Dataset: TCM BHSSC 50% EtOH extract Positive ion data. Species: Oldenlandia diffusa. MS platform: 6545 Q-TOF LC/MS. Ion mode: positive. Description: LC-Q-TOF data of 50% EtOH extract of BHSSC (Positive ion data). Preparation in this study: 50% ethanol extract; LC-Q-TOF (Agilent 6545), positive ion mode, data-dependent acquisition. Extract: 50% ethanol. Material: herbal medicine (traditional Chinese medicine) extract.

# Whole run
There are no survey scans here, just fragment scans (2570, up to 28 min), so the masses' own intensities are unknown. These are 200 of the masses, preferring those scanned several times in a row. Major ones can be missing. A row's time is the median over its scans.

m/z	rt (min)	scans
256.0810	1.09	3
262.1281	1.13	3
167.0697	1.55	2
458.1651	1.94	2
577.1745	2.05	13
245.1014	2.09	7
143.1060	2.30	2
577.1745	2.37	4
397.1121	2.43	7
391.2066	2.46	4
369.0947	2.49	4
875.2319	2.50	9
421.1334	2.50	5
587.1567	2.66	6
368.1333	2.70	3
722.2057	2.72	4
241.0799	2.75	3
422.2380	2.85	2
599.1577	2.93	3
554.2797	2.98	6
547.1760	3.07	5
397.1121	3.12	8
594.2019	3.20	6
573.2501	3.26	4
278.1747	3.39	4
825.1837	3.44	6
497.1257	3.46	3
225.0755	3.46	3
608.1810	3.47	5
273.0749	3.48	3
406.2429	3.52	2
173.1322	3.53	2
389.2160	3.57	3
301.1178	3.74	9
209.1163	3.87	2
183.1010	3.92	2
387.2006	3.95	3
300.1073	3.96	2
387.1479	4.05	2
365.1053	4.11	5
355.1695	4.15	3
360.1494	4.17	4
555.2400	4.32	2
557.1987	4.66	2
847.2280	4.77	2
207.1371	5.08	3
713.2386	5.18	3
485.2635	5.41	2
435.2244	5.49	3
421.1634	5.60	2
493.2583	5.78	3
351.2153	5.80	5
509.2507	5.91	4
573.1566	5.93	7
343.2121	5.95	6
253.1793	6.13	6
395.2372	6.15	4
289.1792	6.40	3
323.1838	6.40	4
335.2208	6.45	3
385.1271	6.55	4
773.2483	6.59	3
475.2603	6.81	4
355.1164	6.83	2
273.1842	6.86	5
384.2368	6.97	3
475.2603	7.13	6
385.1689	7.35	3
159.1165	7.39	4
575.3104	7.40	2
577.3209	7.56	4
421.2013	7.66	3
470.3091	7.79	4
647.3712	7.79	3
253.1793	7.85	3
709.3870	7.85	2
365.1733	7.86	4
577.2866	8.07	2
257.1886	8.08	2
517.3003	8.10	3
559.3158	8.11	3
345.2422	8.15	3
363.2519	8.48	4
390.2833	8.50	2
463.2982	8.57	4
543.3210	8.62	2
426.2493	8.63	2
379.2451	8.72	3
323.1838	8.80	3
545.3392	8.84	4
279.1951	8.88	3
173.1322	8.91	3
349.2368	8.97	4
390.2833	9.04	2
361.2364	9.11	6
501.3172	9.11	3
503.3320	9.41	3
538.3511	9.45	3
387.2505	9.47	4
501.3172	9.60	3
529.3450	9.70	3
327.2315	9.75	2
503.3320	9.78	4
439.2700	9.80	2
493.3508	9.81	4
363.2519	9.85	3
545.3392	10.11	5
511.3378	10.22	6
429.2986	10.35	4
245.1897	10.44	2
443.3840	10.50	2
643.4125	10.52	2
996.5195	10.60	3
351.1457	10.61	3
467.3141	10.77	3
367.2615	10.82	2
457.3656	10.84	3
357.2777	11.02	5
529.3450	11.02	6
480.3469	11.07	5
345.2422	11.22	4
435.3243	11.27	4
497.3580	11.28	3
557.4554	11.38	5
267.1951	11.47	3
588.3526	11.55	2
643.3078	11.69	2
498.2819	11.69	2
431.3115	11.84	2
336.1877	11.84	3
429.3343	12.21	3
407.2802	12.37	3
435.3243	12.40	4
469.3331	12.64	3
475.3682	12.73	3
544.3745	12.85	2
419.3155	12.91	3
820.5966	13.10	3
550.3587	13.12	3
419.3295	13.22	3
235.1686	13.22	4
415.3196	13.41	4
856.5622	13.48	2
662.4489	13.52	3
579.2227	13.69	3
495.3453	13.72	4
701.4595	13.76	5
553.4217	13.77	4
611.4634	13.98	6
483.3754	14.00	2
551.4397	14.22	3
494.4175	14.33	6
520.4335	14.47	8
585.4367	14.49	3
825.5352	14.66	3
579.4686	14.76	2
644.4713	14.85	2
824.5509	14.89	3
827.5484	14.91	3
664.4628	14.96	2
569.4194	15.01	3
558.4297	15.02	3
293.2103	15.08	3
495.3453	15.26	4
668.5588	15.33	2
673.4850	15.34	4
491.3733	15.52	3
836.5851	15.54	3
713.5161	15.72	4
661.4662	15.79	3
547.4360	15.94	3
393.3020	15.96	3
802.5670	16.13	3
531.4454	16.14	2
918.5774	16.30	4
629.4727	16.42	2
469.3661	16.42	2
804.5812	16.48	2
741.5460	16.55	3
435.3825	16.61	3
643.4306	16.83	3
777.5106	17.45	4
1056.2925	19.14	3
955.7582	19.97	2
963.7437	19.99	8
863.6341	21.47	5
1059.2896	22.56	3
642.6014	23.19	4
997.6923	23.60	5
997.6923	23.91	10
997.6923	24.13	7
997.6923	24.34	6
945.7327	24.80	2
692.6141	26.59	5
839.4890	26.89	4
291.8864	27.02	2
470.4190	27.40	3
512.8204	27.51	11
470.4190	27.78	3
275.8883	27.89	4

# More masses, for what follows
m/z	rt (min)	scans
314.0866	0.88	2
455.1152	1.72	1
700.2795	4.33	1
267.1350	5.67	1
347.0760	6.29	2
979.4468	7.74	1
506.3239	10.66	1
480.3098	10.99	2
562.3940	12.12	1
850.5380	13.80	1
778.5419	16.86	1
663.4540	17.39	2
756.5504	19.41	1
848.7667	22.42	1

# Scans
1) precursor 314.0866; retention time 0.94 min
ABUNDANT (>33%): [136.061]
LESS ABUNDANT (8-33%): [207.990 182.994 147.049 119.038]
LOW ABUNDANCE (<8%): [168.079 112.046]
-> Tentatively Toyocamycin, N#Cc1cn(C2OC(CO)C(O)C2O)c2ncnc(N)c12 (C12H13N5O4, [M+Na]+). (p = 0.62).
Candidates for C12H13N5O4 [M+Na]+, with the chance of each: Toyocamycin, N#Cc1cn(C2OC(CO)C(O)C2O)c2ncnc(N)c12: 0.62; none of these: 0.38

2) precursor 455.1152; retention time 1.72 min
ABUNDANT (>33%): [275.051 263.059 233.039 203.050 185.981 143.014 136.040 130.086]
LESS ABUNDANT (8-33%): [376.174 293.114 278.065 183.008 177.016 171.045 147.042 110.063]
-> Tentatively Asperulosidic acid, CC(=O)OCC1=CC(O)C2C(C(=O)O)=COC(OC3OC(CO)C(O)C(O)C3O)C12 or a related isomer (C18H24O12, [M+Na]+). This ion alone may not settle the call. (p = 0.66).
Peak assignments: 147.042 C7H8NaO2+; 177.016 C7H6NaO4+; 203.050 C6H12NaO6+; 233.039 C10H10NaO5+; 263.059 C6H15O11+; 275.051 C12H12NaO6+

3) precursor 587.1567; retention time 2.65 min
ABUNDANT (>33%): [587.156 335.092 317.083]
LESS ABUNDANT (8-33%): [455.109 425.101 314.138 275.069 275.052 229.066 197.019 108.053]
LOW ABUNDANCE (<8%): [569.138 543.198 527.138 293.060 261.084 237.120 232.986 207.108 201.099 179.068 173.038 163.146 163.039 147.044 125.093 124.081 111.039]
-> Ion C23H32NaO16+, likely [M+Na]+ of C23H32O16; structure open. This ion alone may not settle the call. (p = 0.76).
Peak assignments: 125.093 C6H14NaO+; 147.044 C9H7O2+; 163.039 C9H7O3+; 197.019 C10H6NaO3+; 229.066 C8H14NaO6+; 275.069 C18H11O3+; 425.101 C17H22NaO11+; 587.156 precursor

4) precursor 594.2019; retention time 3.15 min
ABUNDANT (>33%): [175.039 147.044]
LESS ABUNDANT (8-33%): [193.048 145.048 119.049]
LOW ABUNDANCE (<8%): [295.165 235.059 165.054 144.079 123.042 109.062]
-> Ion C24H36NO16+, likely [M+NH4]+ of C24H32O16; structure open. (p = 0.92).
Peak assignments: 119.049 C8H7O+; 145.048 C6H9O4+; 147.044 C9H7O2+; 165.054 C9H9O3+; 175.039 C10H7O3+; 193.048 C10H9O4+; 235.059 C12H11O5+

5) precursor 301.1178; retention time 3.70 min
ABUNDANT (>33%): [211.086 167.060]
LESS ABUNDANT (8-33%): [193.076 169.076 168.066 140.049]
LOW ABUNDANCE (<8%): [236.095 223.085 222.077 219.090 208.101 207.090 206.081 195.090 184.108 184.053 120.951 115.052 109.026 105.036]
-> Ion C16H17N2O4+, likely [M+H]+ of C16H16N2O4; structure open. (p = 0.97). Likely class: Harmala alkaloids.
Peak assignments: 140.049 C10H6N+; 167.060 C11H7N2+; 168.066 C8H10NO3+; 169.076 C11H9N2+; 193.076 C13H9N2+; 195.090 C13H11N2+; 206.081 C11H12NO3+; 211.086 C13H11N2O+; 219.090 C15H11N2+; 222.077 C11H12NO4+; 223.085 C14H11N2O+
Candidates for C16H16N2O4 [M+H]+, with the chance of each: 3,4,5-trihydroxy-1-(9H-pyrido[3,4-b]indol-1-yl)pentan-1-one, O=C(CC(O)C(O)CO)c1nccc2c1[nH]c1ccccc12: 0.51; none of these: 0.49

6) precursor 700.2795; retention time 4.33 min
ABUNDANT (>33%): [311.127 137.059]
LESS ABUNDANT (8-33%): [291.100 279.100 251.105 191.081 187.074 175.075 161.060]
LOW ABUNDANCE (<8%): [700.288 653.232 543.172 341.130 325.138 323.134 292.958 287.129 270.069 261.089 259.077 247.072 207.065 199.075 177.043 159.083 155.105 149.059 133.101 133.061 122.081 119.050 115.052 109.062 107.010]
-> Tentatively COc1cc(C2Oc3c(OC)cc(C=CCOC4OC(CO)C(O)C(O)C4O)cc3C2CO)ccc1OC1OC(CO)C(O)C(O)C1O or a related isomer (C32H42O16, [M+NH4]+). (p = 0.52). Likely class: 2-arylbenzofuran flavonoids.
Peak assignments: 133.101 C10H13+; 137.059 C8H9O2+; 149.059 C9H9O2+; 161.060 C10H9O2+; 175.075 C11H11O2+; 187.074 C12H11O2+; 199.075 C13H11O2+; 251.105 C17H15O2+; 259.077 C18H11O2+; 279.100 C18H15O3+; 291.100 C19H15O3+; 311.127 C19H19O4+; 323.134 C13H23O9+

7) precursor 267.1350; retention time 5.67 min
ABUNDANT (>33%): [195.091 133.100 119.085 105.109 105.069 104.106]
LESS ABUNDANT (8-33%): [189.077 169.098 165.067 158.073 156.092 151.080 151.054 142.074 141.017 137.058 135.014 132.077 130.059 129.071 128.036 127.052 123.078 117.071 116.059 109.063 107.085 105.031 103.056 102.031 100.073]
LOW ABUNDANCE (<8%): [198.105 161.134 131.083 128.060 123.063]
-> Tentatively Musk tibetene, Cc1c(C)c([N+](=O)[O-])c(C(C)(C)C)c([N+](=O)[O-])c1C (C13H18N2O4, [M+H]+). (p = 0.69).
Peak assignments: 104.106 C5H14NO+; 105.069 C8H9+; 107.085 C8H11+; 109.063 C7H9O+; 117.071 C9H9+; 119.085 C9H11+; 127.052 C10H7+; 133.100 C10H13+; 137.058 C8H9O2+; 141.017 C6H5O4+; 151.054 C12H7+; 195.091 C13H11N2+
Candidates for C13H18N2O4 [M+H]+, with the chance of each: Musk tibetene, Cc1c(C)c([N+](=O)[O-])c(C(C)(C)C)c([N+](=O)[O-])c1C: 0.69; none of these: 0.31

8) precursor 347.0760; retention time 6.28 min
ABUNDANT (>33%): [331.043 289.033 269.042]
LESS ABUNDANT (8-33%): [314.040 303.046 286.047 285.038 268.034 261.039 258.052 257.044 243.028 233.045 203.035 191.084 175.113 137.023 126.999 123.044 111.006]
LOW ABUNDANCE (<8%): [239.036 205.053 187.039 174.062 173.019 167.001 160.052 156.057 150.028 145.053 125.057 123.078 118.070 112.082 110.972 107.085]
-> C17H14O8, [M+H]+: Axillarin or an isomer (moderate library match). COc1c(O)cc2oc(-c3ccc(O)c(O)c3)c(OC)c(=O)c2c1O. Compound class: Flavonoids.
Peak assignments: 123.044 C7H7O2+; 137.023 C7H5O3+; 187.039 C11H7O3+; 203.035 C11H7O4+; 233.045 C12H9O5+; 243.028 C13H7O5+; 257.044 C14H9O5+; 261.039 C13H9O6+; 269.042 C15H9O5+; 285.038 C15H9O6+; 289.033 C14H9O7+; 331.043 C16H11O8+

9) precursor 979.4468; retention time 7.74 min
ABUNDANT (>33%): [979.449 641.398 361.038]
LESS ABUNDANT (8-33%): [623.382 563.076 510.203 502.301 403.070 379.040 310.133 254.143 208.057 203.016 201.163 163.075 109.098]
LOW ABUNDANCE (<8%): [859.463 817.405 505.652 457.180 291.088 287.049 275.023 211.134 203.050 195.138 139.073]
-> [M+Na]+ of C47H72O20; probably Betavulgaroside III, CC1(C)CCC2(C(=O)OC3OC(CO)C(O)C(O)C3O)CCC3(C)C(=CCC4C5(C)CCC(OC6OC(C(=O)O)C(O)C(OC(OCC(=O)O)C(O)C(=O)O)C6O)C(C)(C)C5CCC43C)C2C1 or a near isomer. (p = 0.83).
Peak assignments: 163.075 C10H11O2+; 195.138 C12H19O2+; 201.163 C15H21+; 291.088 C15H15O6+; 623.382 C34H55O10+; 979.449 precursor

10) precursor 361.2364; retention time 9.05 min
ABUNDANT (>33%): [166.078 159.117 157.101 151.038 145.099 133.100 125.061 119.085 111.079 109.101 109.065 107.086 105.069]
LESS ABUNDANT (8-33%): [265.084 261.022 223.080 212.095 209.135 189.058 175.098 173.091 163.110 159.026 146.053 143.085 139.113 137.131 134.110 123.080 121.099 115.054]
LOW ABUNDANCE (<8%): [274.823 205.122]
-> Ion C22H33O4+, likely [M+H]+ of C22H32O4; structure open. (p = 0.84).
Peak assignments: 105.069 C8H9+; 107.086 C8H11+; 109.065 C7H9O+; 109.101 C8H13+; 111.079 C7H11O+; 115.054 C9H7+; 119.085 C9H11+; 121.099 C9H13+; 123.080 C8H11O+; 133.100 C10H13+; 137.131 C10H17+; 139.113 C9H15O+; 143.085 C11H11+; 151.038 C8H7O3+; 157.101 C12H13+; 159.117 C12H15+; 163.110 C11H15O+; 205.122 C13H17O2+
Candidates for C22H32O4 [M+H]+, with the chance of each: Iloprost, CC#CCC(C)C(O)C=CC1C(O)CC2CC(=CCCCC(=O)O)CC21: 0.16; none of these: 0.84

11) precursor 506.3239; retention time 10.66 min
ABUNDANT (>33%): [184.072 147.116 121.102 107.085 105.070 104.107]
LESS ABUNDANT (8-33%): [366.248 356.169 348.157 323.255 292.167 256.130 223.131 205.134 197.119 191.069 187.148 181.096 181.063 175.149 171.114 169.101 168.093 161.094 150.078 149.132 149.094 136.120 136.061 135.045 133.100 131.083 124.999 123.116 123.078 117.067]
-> Fragments are those of a lysophosphatidylcholine. Mass fits LPC 17:2, C25H48NO7P, as [M+H]+. The chain is known only by its carbons and double bonds.
Peak assignments: 104.107 C5H14NO+; 105.070 C8H9+; 107.085 C8H11+; 121.102 C9H13+; 123.116 C9H15+; 124.999 C2H6O4P+; 133.100 C10H13+; 136.061 C4H10NO4+; 147.116 C11H15+; 149.094 C10H13O+; 149.132 C11H17+; 161.094 C11H13O+; 169.101 C13H13+; 181.063 C13H9O+; 184.072 C5H15NO4P+; 187.148 C14H19+; 191.069 C11H11O3+; 223.131 C13H19O3+; 292.167 C13H27NO4P+; 323.255 C20H35O3+; 348.157 C15H27NO6P+

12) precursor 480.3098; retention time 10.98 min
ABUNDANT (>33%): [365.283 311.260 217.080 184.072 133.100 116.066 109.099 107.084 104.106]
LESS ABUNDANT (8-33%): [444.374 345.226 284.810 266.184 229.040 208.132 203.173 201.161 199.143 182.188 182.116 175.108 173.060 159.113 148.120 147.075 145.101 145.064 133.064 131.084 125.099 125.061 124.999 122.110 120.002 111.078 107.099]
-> Lipid: LPC 15:1 (C23H46NO7P, [M+H]+).
Peak assignments: 104.106 C5H14NO+; 107.084 C8H11+; 109.099 C8H13+; 124.999 C2H6O4P+; 131.084 C10H11+; 133.064 C9H9O+; 133.100 C10H13+; 145.064 C10H9O+; 145.101 C11H13+; 173.060 C11H9O2+; 182.116 C10H16NO2+; 184.072 C5H15NO4P+; 208.132 C12H18NO2+

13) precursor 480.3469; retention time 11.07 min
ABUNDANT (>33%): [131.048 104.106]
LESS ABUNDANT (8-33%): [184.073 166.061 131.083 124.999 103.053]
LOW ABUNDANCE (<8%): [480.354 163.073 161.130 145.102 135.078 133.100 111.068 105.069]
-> Probably LPC O-16:1, C24H50NO6P, as [M+H]+. (p = 0.74).
Peak assignments: 103.053 C8H7+; 104.106 C5H14NO+; 105.069 C8H9+; 124.999 C2H6O4P+; 131.048 C9H7O+; 166.061 C5H13NO3P+; 184.073 C5H15NO4P+

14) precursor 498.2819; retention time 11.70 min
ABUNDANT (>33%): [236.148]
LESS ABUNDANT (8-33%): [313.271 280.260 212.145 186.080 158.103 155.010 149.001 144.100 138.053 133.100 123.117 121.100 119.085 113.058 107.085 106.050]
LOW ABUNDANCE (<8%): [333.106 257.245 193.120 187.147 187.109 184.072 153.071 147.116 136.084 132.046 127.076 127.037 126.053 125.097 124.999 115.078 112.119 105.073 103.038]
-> Probably LPS 16:0, C22H44NO9P, as [M+H]+. (p = 0.74).
Peak assignments: 103.038 C4H7O3+; 106.050 C3H8NO3+; 107.085 C8H11+; 113.058 C6H9O2+; 119.085 C9H11+; 121.100 C9H13+; 123.117 C9H15+; 124.999 C2H6O4P+; 125.097 C8H13O+; 133.100 C10H13+; 147.116 C11H15+; 155.010 C3H8O5P+; 184.072 C5H15NO4P+; 187.109 C13H15O+; 187.147 C14H19+; 193.120 C12H17O2+; 236.148 C10H22NO5+; 313.271 C19H37O3+

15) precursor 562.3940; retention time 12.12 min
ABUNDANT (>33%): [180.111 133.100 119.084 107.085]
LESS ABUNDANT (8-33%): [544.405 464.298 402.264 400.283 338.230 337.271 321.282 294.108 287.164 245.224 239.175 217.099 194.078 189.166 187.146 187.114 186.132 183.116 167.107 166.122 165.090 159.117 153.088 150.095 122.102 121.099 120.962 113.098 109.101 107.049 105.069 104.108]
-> Tentatively Galaxolidone, CC1COC(=O)c2cc3c(cc21)C(C)(C)C(C)C3(C)C (C18H24O2, [2M+NH4]+). This ion alone may not settle the call. (p = 0.53).
Peak assignments: 104.108 C5H14NO+; 105.069 C8H9+; 107.049 C7H7O+; 107.085 C8H11+; 109.101 C8H13+; 119.084 C9H11+; 121.099 C9H13+; 133.100 C10H13+; 159.117 C12H15+; 165.090 C10H13O2+; 166.122 C10H16NO+; 167.107 C10H15O2+; 183.116 C14H15+; 187.146 C14H19+; 217.099 C17H13+; 245.224 C18H29+; 287.164 C18H23O3+; 337.271 C21H37O3+; 338.230 C19H32NO4+; 400.283 C25H38NO3+; 402.264 C24H36NO4+

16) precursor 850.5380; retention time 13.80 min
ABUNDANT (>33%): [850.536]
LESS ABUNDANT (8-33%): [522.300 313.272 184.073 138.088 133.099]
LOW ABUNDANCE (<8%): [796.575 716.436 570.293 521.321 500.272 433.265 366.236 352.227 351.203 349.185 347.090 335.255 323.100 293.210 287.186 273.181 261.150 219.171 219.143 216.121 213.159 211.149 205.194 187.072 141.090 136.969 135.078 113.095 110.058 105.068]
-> Lipid: PC 42:12 (C50H76NO8P, [M+H]+).
Peak assignments: 113.095 C7H13O+; 133.099 C10H13+; 141.090 C8H13O2+; 184.073 C5H15NO4P+; 187.072 C5H16O5P+; 205.194 C15H25+; 216.121 C10H18NO4+; 287.186 C15H27O5+; 293.210 C18H29O3+; 313.272 C19H37O3+; 335.255 C21H35O3+; 352.227 C23H30NO2+; 570.293 C32H45NO6P+; 716.436 C44H63NO5P+; 850.536 precursor

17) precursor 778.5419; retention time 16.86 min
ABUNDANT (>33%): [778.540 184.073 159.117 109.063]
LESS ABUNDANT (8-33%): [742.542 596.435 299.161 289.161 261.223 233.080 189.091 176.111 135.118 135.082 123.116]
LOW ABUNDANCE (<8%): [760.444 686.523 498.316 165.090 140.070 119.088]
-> PC 36:6, C44H76NO8P, [M+H]+; phosphatidylcholine by its class-specific fragments.
Peak assignments: 109.063 C7H9O+; 123.116 C9H15+; 140.070 C7H10NO2+; 159.117 C12H15+; 165.090 C10H13O2+; 184.073 C5H15NO4P+; 189.091 C12H13O2+; 233.080 C13H13O4+; 686.523 C42H73NO4P+; 778.540 precursor

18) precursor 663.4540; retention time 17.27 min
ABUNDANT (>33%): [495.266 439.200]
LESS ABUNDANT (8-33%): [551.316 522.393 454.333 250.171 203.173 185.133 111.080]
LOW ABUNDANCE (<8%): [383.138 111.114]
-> [M+H]+ of C42H63O4P, probably Tris(2,4-di-tert-butylphenyl)phosphate, CC(C)(C)c1ccc(OP(=O)(Oc2ccc(C(C)(C)C)cc2C(C)(C)C)Oc2ccc(C(C)(C)C)cc2C(C)(C)C)c(C(C)(C)C)c1. (p = 0.73). Likely class: Organic phosphoric acids and derivatives.
Peak assignments: 111.080 C7H11O+; 185.133 C14H17+; 383.138 C22H24O4P+; 439.200 C26H32O4P+; 495.266 C30H40O4P+
Candidates for C42H63O4P [M+H]+, with the chance of each: Tris(2,4-di-tert-butylphenyl)phosphate, CC(C)(C)c1ccc(OP(=O)(Oc2ccc(C(C)(C)C)cc2C(C)(C)C)Oc2ccc(C(C)(C)C)cc2C(C)(C)C)c(C(C)(C)C)c1: 0.73; none of these: 0.27

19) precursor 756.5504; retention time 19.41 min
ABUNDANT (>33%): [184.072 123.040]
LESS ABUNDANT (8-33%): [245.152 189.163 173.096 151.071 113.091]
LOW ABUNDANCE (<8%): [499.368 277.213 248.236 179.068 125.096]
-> PC 34:3, C42H78NO8P, [M+H]+; phosphatidylcholine by its class-specific fragments.
Peak assignments: 125.096 C8H13O+; 173.096 C12H13O+; 179.068 C10H11O3+; 184.072 C5H15NO4P+; 189.163 C14H21+; 245.152 C16H21O2+; 248.236 C17H30N+; 277.213 C18H29O2+

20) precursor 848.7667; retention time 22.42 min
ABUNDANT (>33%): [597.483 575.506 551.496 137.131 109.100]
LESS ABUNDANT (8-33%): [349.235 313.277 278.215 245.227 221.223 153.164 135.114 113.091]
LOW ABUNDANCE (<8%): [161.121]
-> Lipid: TG 50:2 (C53H98O6, [M+NH4]+). Sum composition; the individual chains are not resolved.
Peak assignments: 109.100 C8H13+; 137.131 C10H17+; 153.164 C11H21+; 245.227 C18H29+; 349.235 C21H33O4+; 575.506 C37H67O4+

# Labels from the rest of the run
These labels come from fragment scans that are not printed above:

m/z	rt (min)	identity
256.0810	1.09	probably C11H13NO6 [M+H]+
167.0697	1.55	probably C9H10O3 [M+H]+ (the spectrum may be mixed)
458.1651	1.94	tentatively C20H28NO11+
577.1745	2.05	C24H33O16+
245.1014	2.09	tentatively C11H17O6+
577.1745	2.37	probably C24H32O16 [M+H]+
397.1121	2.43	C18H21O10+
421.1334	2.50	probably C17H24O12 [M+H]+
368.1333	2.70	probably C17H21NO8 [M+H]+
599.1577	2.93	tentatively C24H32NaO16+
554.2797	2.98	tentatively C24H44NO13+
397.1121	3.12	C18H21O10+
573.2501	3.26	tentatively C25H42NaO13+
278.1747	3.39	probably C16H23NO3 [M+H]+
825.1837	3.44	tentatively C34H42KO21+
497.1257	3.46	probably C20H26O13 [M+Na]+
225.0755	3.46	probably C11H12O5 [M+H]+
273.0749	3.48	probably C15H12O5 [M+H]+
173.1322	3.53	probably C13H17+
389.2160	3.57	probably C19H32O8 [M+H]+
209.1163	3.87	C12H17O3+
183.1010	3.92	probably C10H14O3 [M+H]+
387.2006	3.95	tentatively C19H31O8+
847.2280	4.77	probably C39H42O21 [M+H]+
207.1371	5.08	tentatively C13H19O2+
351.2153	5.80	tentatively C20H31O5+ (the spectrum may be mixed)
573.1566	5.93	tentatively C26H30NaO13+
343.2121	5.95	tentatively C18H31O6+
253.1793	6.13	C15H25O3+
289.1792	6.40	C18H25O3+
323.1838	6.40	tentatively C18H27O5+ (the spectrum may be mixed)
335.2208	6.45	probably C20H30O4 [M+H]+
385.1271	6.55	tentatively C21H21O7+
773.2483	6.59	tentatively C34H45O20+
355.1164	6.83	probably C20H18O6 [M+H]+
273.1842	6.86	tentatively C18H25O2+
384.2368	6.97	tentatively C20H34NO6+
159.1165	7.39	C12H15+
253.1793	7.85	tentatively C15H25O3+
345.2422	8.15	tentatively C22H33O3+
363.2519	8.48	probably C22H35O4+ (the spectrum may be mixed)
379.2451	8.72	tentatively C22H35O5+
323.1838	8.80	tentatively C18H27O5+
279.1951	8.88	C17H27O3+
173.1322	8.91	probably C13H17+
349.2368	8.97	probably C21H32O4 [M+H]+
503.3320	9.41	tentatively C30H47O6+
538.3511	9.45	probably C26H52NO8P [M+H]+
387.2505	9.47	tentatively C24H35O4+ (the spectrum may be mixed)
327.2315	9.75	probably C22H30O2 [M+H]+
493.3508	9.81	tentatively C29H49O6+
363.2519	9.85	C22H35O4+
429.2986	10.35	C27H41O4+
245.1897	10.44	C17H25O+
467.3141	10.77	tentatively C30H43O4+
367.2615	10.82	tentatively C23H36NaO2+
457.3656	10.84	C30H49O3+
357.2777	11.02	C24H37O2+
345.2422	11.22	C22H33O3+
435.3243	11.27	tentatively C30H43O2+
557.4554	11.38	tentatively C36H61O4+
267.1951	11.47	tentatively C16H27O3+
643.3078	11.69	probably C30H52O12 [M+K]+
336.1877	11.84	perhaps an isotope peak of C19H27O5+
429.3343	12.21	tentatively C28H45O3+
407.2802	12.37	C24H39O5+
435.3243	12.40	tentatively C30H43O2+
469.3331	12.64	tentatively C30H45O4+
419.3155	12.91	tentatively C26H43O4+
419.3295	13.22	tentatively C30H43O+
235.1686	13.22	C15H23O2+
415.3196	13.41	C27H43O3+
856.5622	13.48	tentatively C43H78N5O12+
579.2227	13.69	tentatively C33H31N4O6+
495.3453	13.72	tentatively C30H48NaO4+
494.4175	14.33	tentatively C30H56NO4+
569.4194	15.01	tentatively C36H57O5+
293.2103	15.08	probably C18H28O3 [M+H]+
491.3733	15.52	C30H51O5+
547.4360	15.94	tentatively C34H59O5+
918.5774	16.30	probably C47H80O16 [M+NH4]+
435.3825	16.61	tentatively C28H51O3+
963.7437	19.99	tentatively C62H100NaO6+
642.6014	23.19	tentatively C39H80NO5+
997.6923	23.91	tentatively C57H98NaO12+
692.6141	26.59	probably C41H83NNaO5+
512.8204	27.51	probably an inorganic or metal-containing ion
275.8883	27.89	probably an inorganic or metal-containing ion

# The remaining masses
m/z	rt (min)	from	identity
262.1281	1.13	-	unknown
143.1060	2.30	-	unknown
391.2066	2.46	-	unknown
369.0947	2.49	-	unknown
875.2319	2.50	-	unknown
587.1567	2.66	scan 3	probably C23H32O16 [M+Na]+
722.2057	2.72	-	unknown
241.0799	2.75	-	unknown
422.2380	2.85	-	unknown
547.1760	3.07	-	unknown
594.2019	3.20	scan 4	probably C24H32O16 [M+NH4]+
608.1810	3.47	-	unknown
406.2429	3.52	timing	probably [M+NH4]+ of the molecule that gives 389.2160 (C19H32O8)
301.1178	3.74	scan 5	probably C16H16N2O4 [M+H]+
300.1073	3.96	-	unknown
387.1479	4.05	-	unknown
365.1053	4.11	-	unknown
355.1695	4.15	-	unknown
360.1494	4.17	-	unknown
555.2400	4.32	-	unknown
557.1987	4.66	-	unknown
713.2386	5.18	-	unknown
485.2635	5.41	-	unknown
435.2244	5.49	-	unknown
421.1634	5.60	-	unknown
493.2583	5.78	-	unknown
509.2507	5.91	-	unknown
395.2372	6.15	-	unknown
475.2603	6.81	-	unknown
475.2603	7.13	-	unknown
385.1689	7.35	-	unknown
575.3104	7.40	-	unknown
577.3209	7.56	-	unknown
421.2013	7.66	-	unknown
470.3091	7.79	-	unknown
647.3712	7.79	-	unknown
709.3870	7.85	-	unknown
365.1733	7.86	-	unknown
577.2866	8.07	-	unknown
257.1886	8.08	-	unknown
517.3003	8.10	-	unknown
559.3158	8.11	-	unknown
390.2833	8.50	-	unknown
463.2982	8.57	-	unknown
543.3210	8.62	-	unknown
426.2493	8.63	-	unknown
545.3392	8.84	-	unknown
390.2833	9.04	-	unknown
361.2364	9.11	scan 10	probably C22H32O4 [M+H]+
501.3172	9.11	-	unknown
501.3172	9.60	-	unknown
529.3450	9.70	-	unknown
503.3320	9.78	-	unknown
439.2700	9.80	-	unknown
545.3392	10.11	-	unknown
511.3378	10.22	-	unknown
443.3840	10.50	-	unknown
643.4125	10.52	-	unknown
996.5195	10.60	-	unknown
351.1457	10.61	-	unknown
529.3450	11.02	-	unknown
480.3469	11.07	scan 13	likely LPC O-16:1, C24H50NO6P [M+H]+
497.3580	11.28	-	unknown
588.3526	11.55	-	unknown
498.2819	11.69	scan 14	likely LPS 16:0, C22H44NO9P [M+H]+
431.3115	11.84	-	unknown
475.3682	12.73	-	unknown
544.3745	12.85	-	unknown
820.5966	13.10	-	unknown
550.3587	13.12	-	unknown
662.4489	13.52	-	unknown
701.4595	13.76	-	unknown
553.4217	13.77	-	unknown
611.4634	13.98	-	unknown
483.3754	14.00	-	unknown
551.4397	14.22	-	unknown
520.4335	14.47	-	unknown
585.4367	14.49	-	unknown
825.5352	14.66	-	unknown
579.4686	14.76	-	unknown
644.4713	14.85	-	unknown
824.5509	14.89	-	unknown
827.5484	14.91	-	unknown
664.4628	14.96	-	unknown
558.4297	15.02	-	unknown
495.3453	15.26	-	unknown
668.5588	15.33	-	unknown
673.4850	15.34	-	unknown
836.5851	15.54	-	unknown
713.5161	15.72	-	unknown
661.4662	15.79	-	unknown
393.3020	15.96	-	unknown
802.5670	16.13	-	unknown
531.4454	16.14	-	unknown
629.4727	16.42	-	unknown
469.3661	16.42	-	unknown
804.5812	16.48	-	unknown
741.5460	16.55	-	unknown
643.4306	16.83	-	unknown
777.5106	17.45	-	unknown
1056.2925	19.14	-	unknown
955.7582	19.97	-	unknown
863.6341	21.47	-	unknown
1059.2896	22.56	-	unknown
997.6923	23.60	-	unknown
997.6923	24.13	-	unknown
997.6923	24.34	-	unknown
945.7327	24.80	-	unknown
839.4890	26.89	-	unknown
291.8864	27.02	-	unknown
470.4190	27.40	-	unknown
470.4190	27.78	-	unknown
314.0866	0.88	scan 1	tentatively Toyocamycin, C12H13N5O4 [M+Na]+
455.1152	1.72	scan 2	tentatively Asperulosidic acid or an isomer, C18H24O12 [M+Na]+
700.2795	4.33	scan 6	tentatively COc1cc(C2Oc3c(OC)cc(C=CCOC4OC(CO)C(O)C(O)C4O)cc3C2CO)ccc1OC1OC(CO)C(O)C(O)C1O or an isomer, C32H42O16 [M+NH4]+
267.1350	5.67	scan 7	tentatively Musk tibetene, C13H18N2O4 [M+H]+
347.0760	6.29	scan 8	tentatively Axillarin or an isomer, C17H14O8 [M+H]+
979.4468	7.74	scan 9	likely Betavulgaroside III or an isomer, C47H72O20 [M+Na]+
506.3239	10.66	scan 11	LPC 17:2, C25H48NO7P [M+H]+
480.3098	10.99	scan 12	LPC 15:1, C23H46NO7P [M+H]+
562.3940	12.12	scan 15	tentatively Galaxolidone, C18H24O2 [2M+NH4]+, usually a lab contaminant
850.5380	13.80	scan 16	PC 42:12, C50H76NO8P [M+H]+
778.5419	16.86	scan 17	PC 36:6, C44H76NO8P [M+H]+
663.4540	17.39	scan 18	likely Tris(2,4-di-tert-butylphenyl)phosphate, C42H63O4P [M+H]+, usually a lab contaminant
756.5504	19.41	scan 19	PC 34:3, C42H78NO8P [M+H]+
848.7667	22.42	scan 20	TG 50:2, C53H98O6 [M+NH4]+

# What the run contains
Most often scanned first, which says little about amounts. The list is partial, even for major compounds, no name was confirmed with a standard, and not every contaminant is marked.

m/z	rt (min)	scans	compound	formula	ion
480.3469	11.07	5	likely LPC O-16:1	C24H50NO6P	[M+H]+
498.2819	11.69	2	likely LPS 16:0	C22H44NO9P	[M+H]+
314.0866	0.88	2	tentatively Toyocamycin	C12H13N5O4	[M+Na]+
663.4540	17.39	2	likely Tris(2,4-di-tert-butylphenyl)phosphate, usually a lab contaminant	C42H63O4P	[M+H]+
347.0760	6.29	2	tentatively Axillarin or an isomer	C17H14O8	[M+H]+
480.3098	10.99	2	LPC 15:1	C23H46NO7P	[M+H]+
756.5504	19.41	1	PC 34:3	C42H78NO8P	[M+H]+
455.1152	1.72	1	tentatively Asperulosidic acid or an isomer	C18H24O12	[M+Na]+
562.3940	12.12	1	tentatively Galaxolidone, usually a lab contaminant	C18H24O2	[2M+NH4]+
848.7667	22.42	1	TG 50:2	C53H98O6	[M+NH4]+
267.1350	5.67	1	tentatively Musk tibetene	C13H18N2O4	[M+H]+
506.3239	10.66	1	LPC 17:2	C25H48NO7P	[M+H]+
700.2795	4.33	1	tentatively COc1cc(C2Oc3c(OC)cc(C=CCOC4OC(CO)C(O)C(O)C4O)cc3C2CO)ccc1OC1OC(CO)C(O)C(O)C1O or an isomer	C32H42O16	[M+NH4]+
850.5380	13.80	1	PC 42:12	C50H76NO8P	[M+H]+
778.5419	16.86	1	PC 36:6	C44H76NO8P	[M+H]+
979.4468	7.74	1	likely Betavulgaroside III or an isomer	C47H72O20	[M+Na]+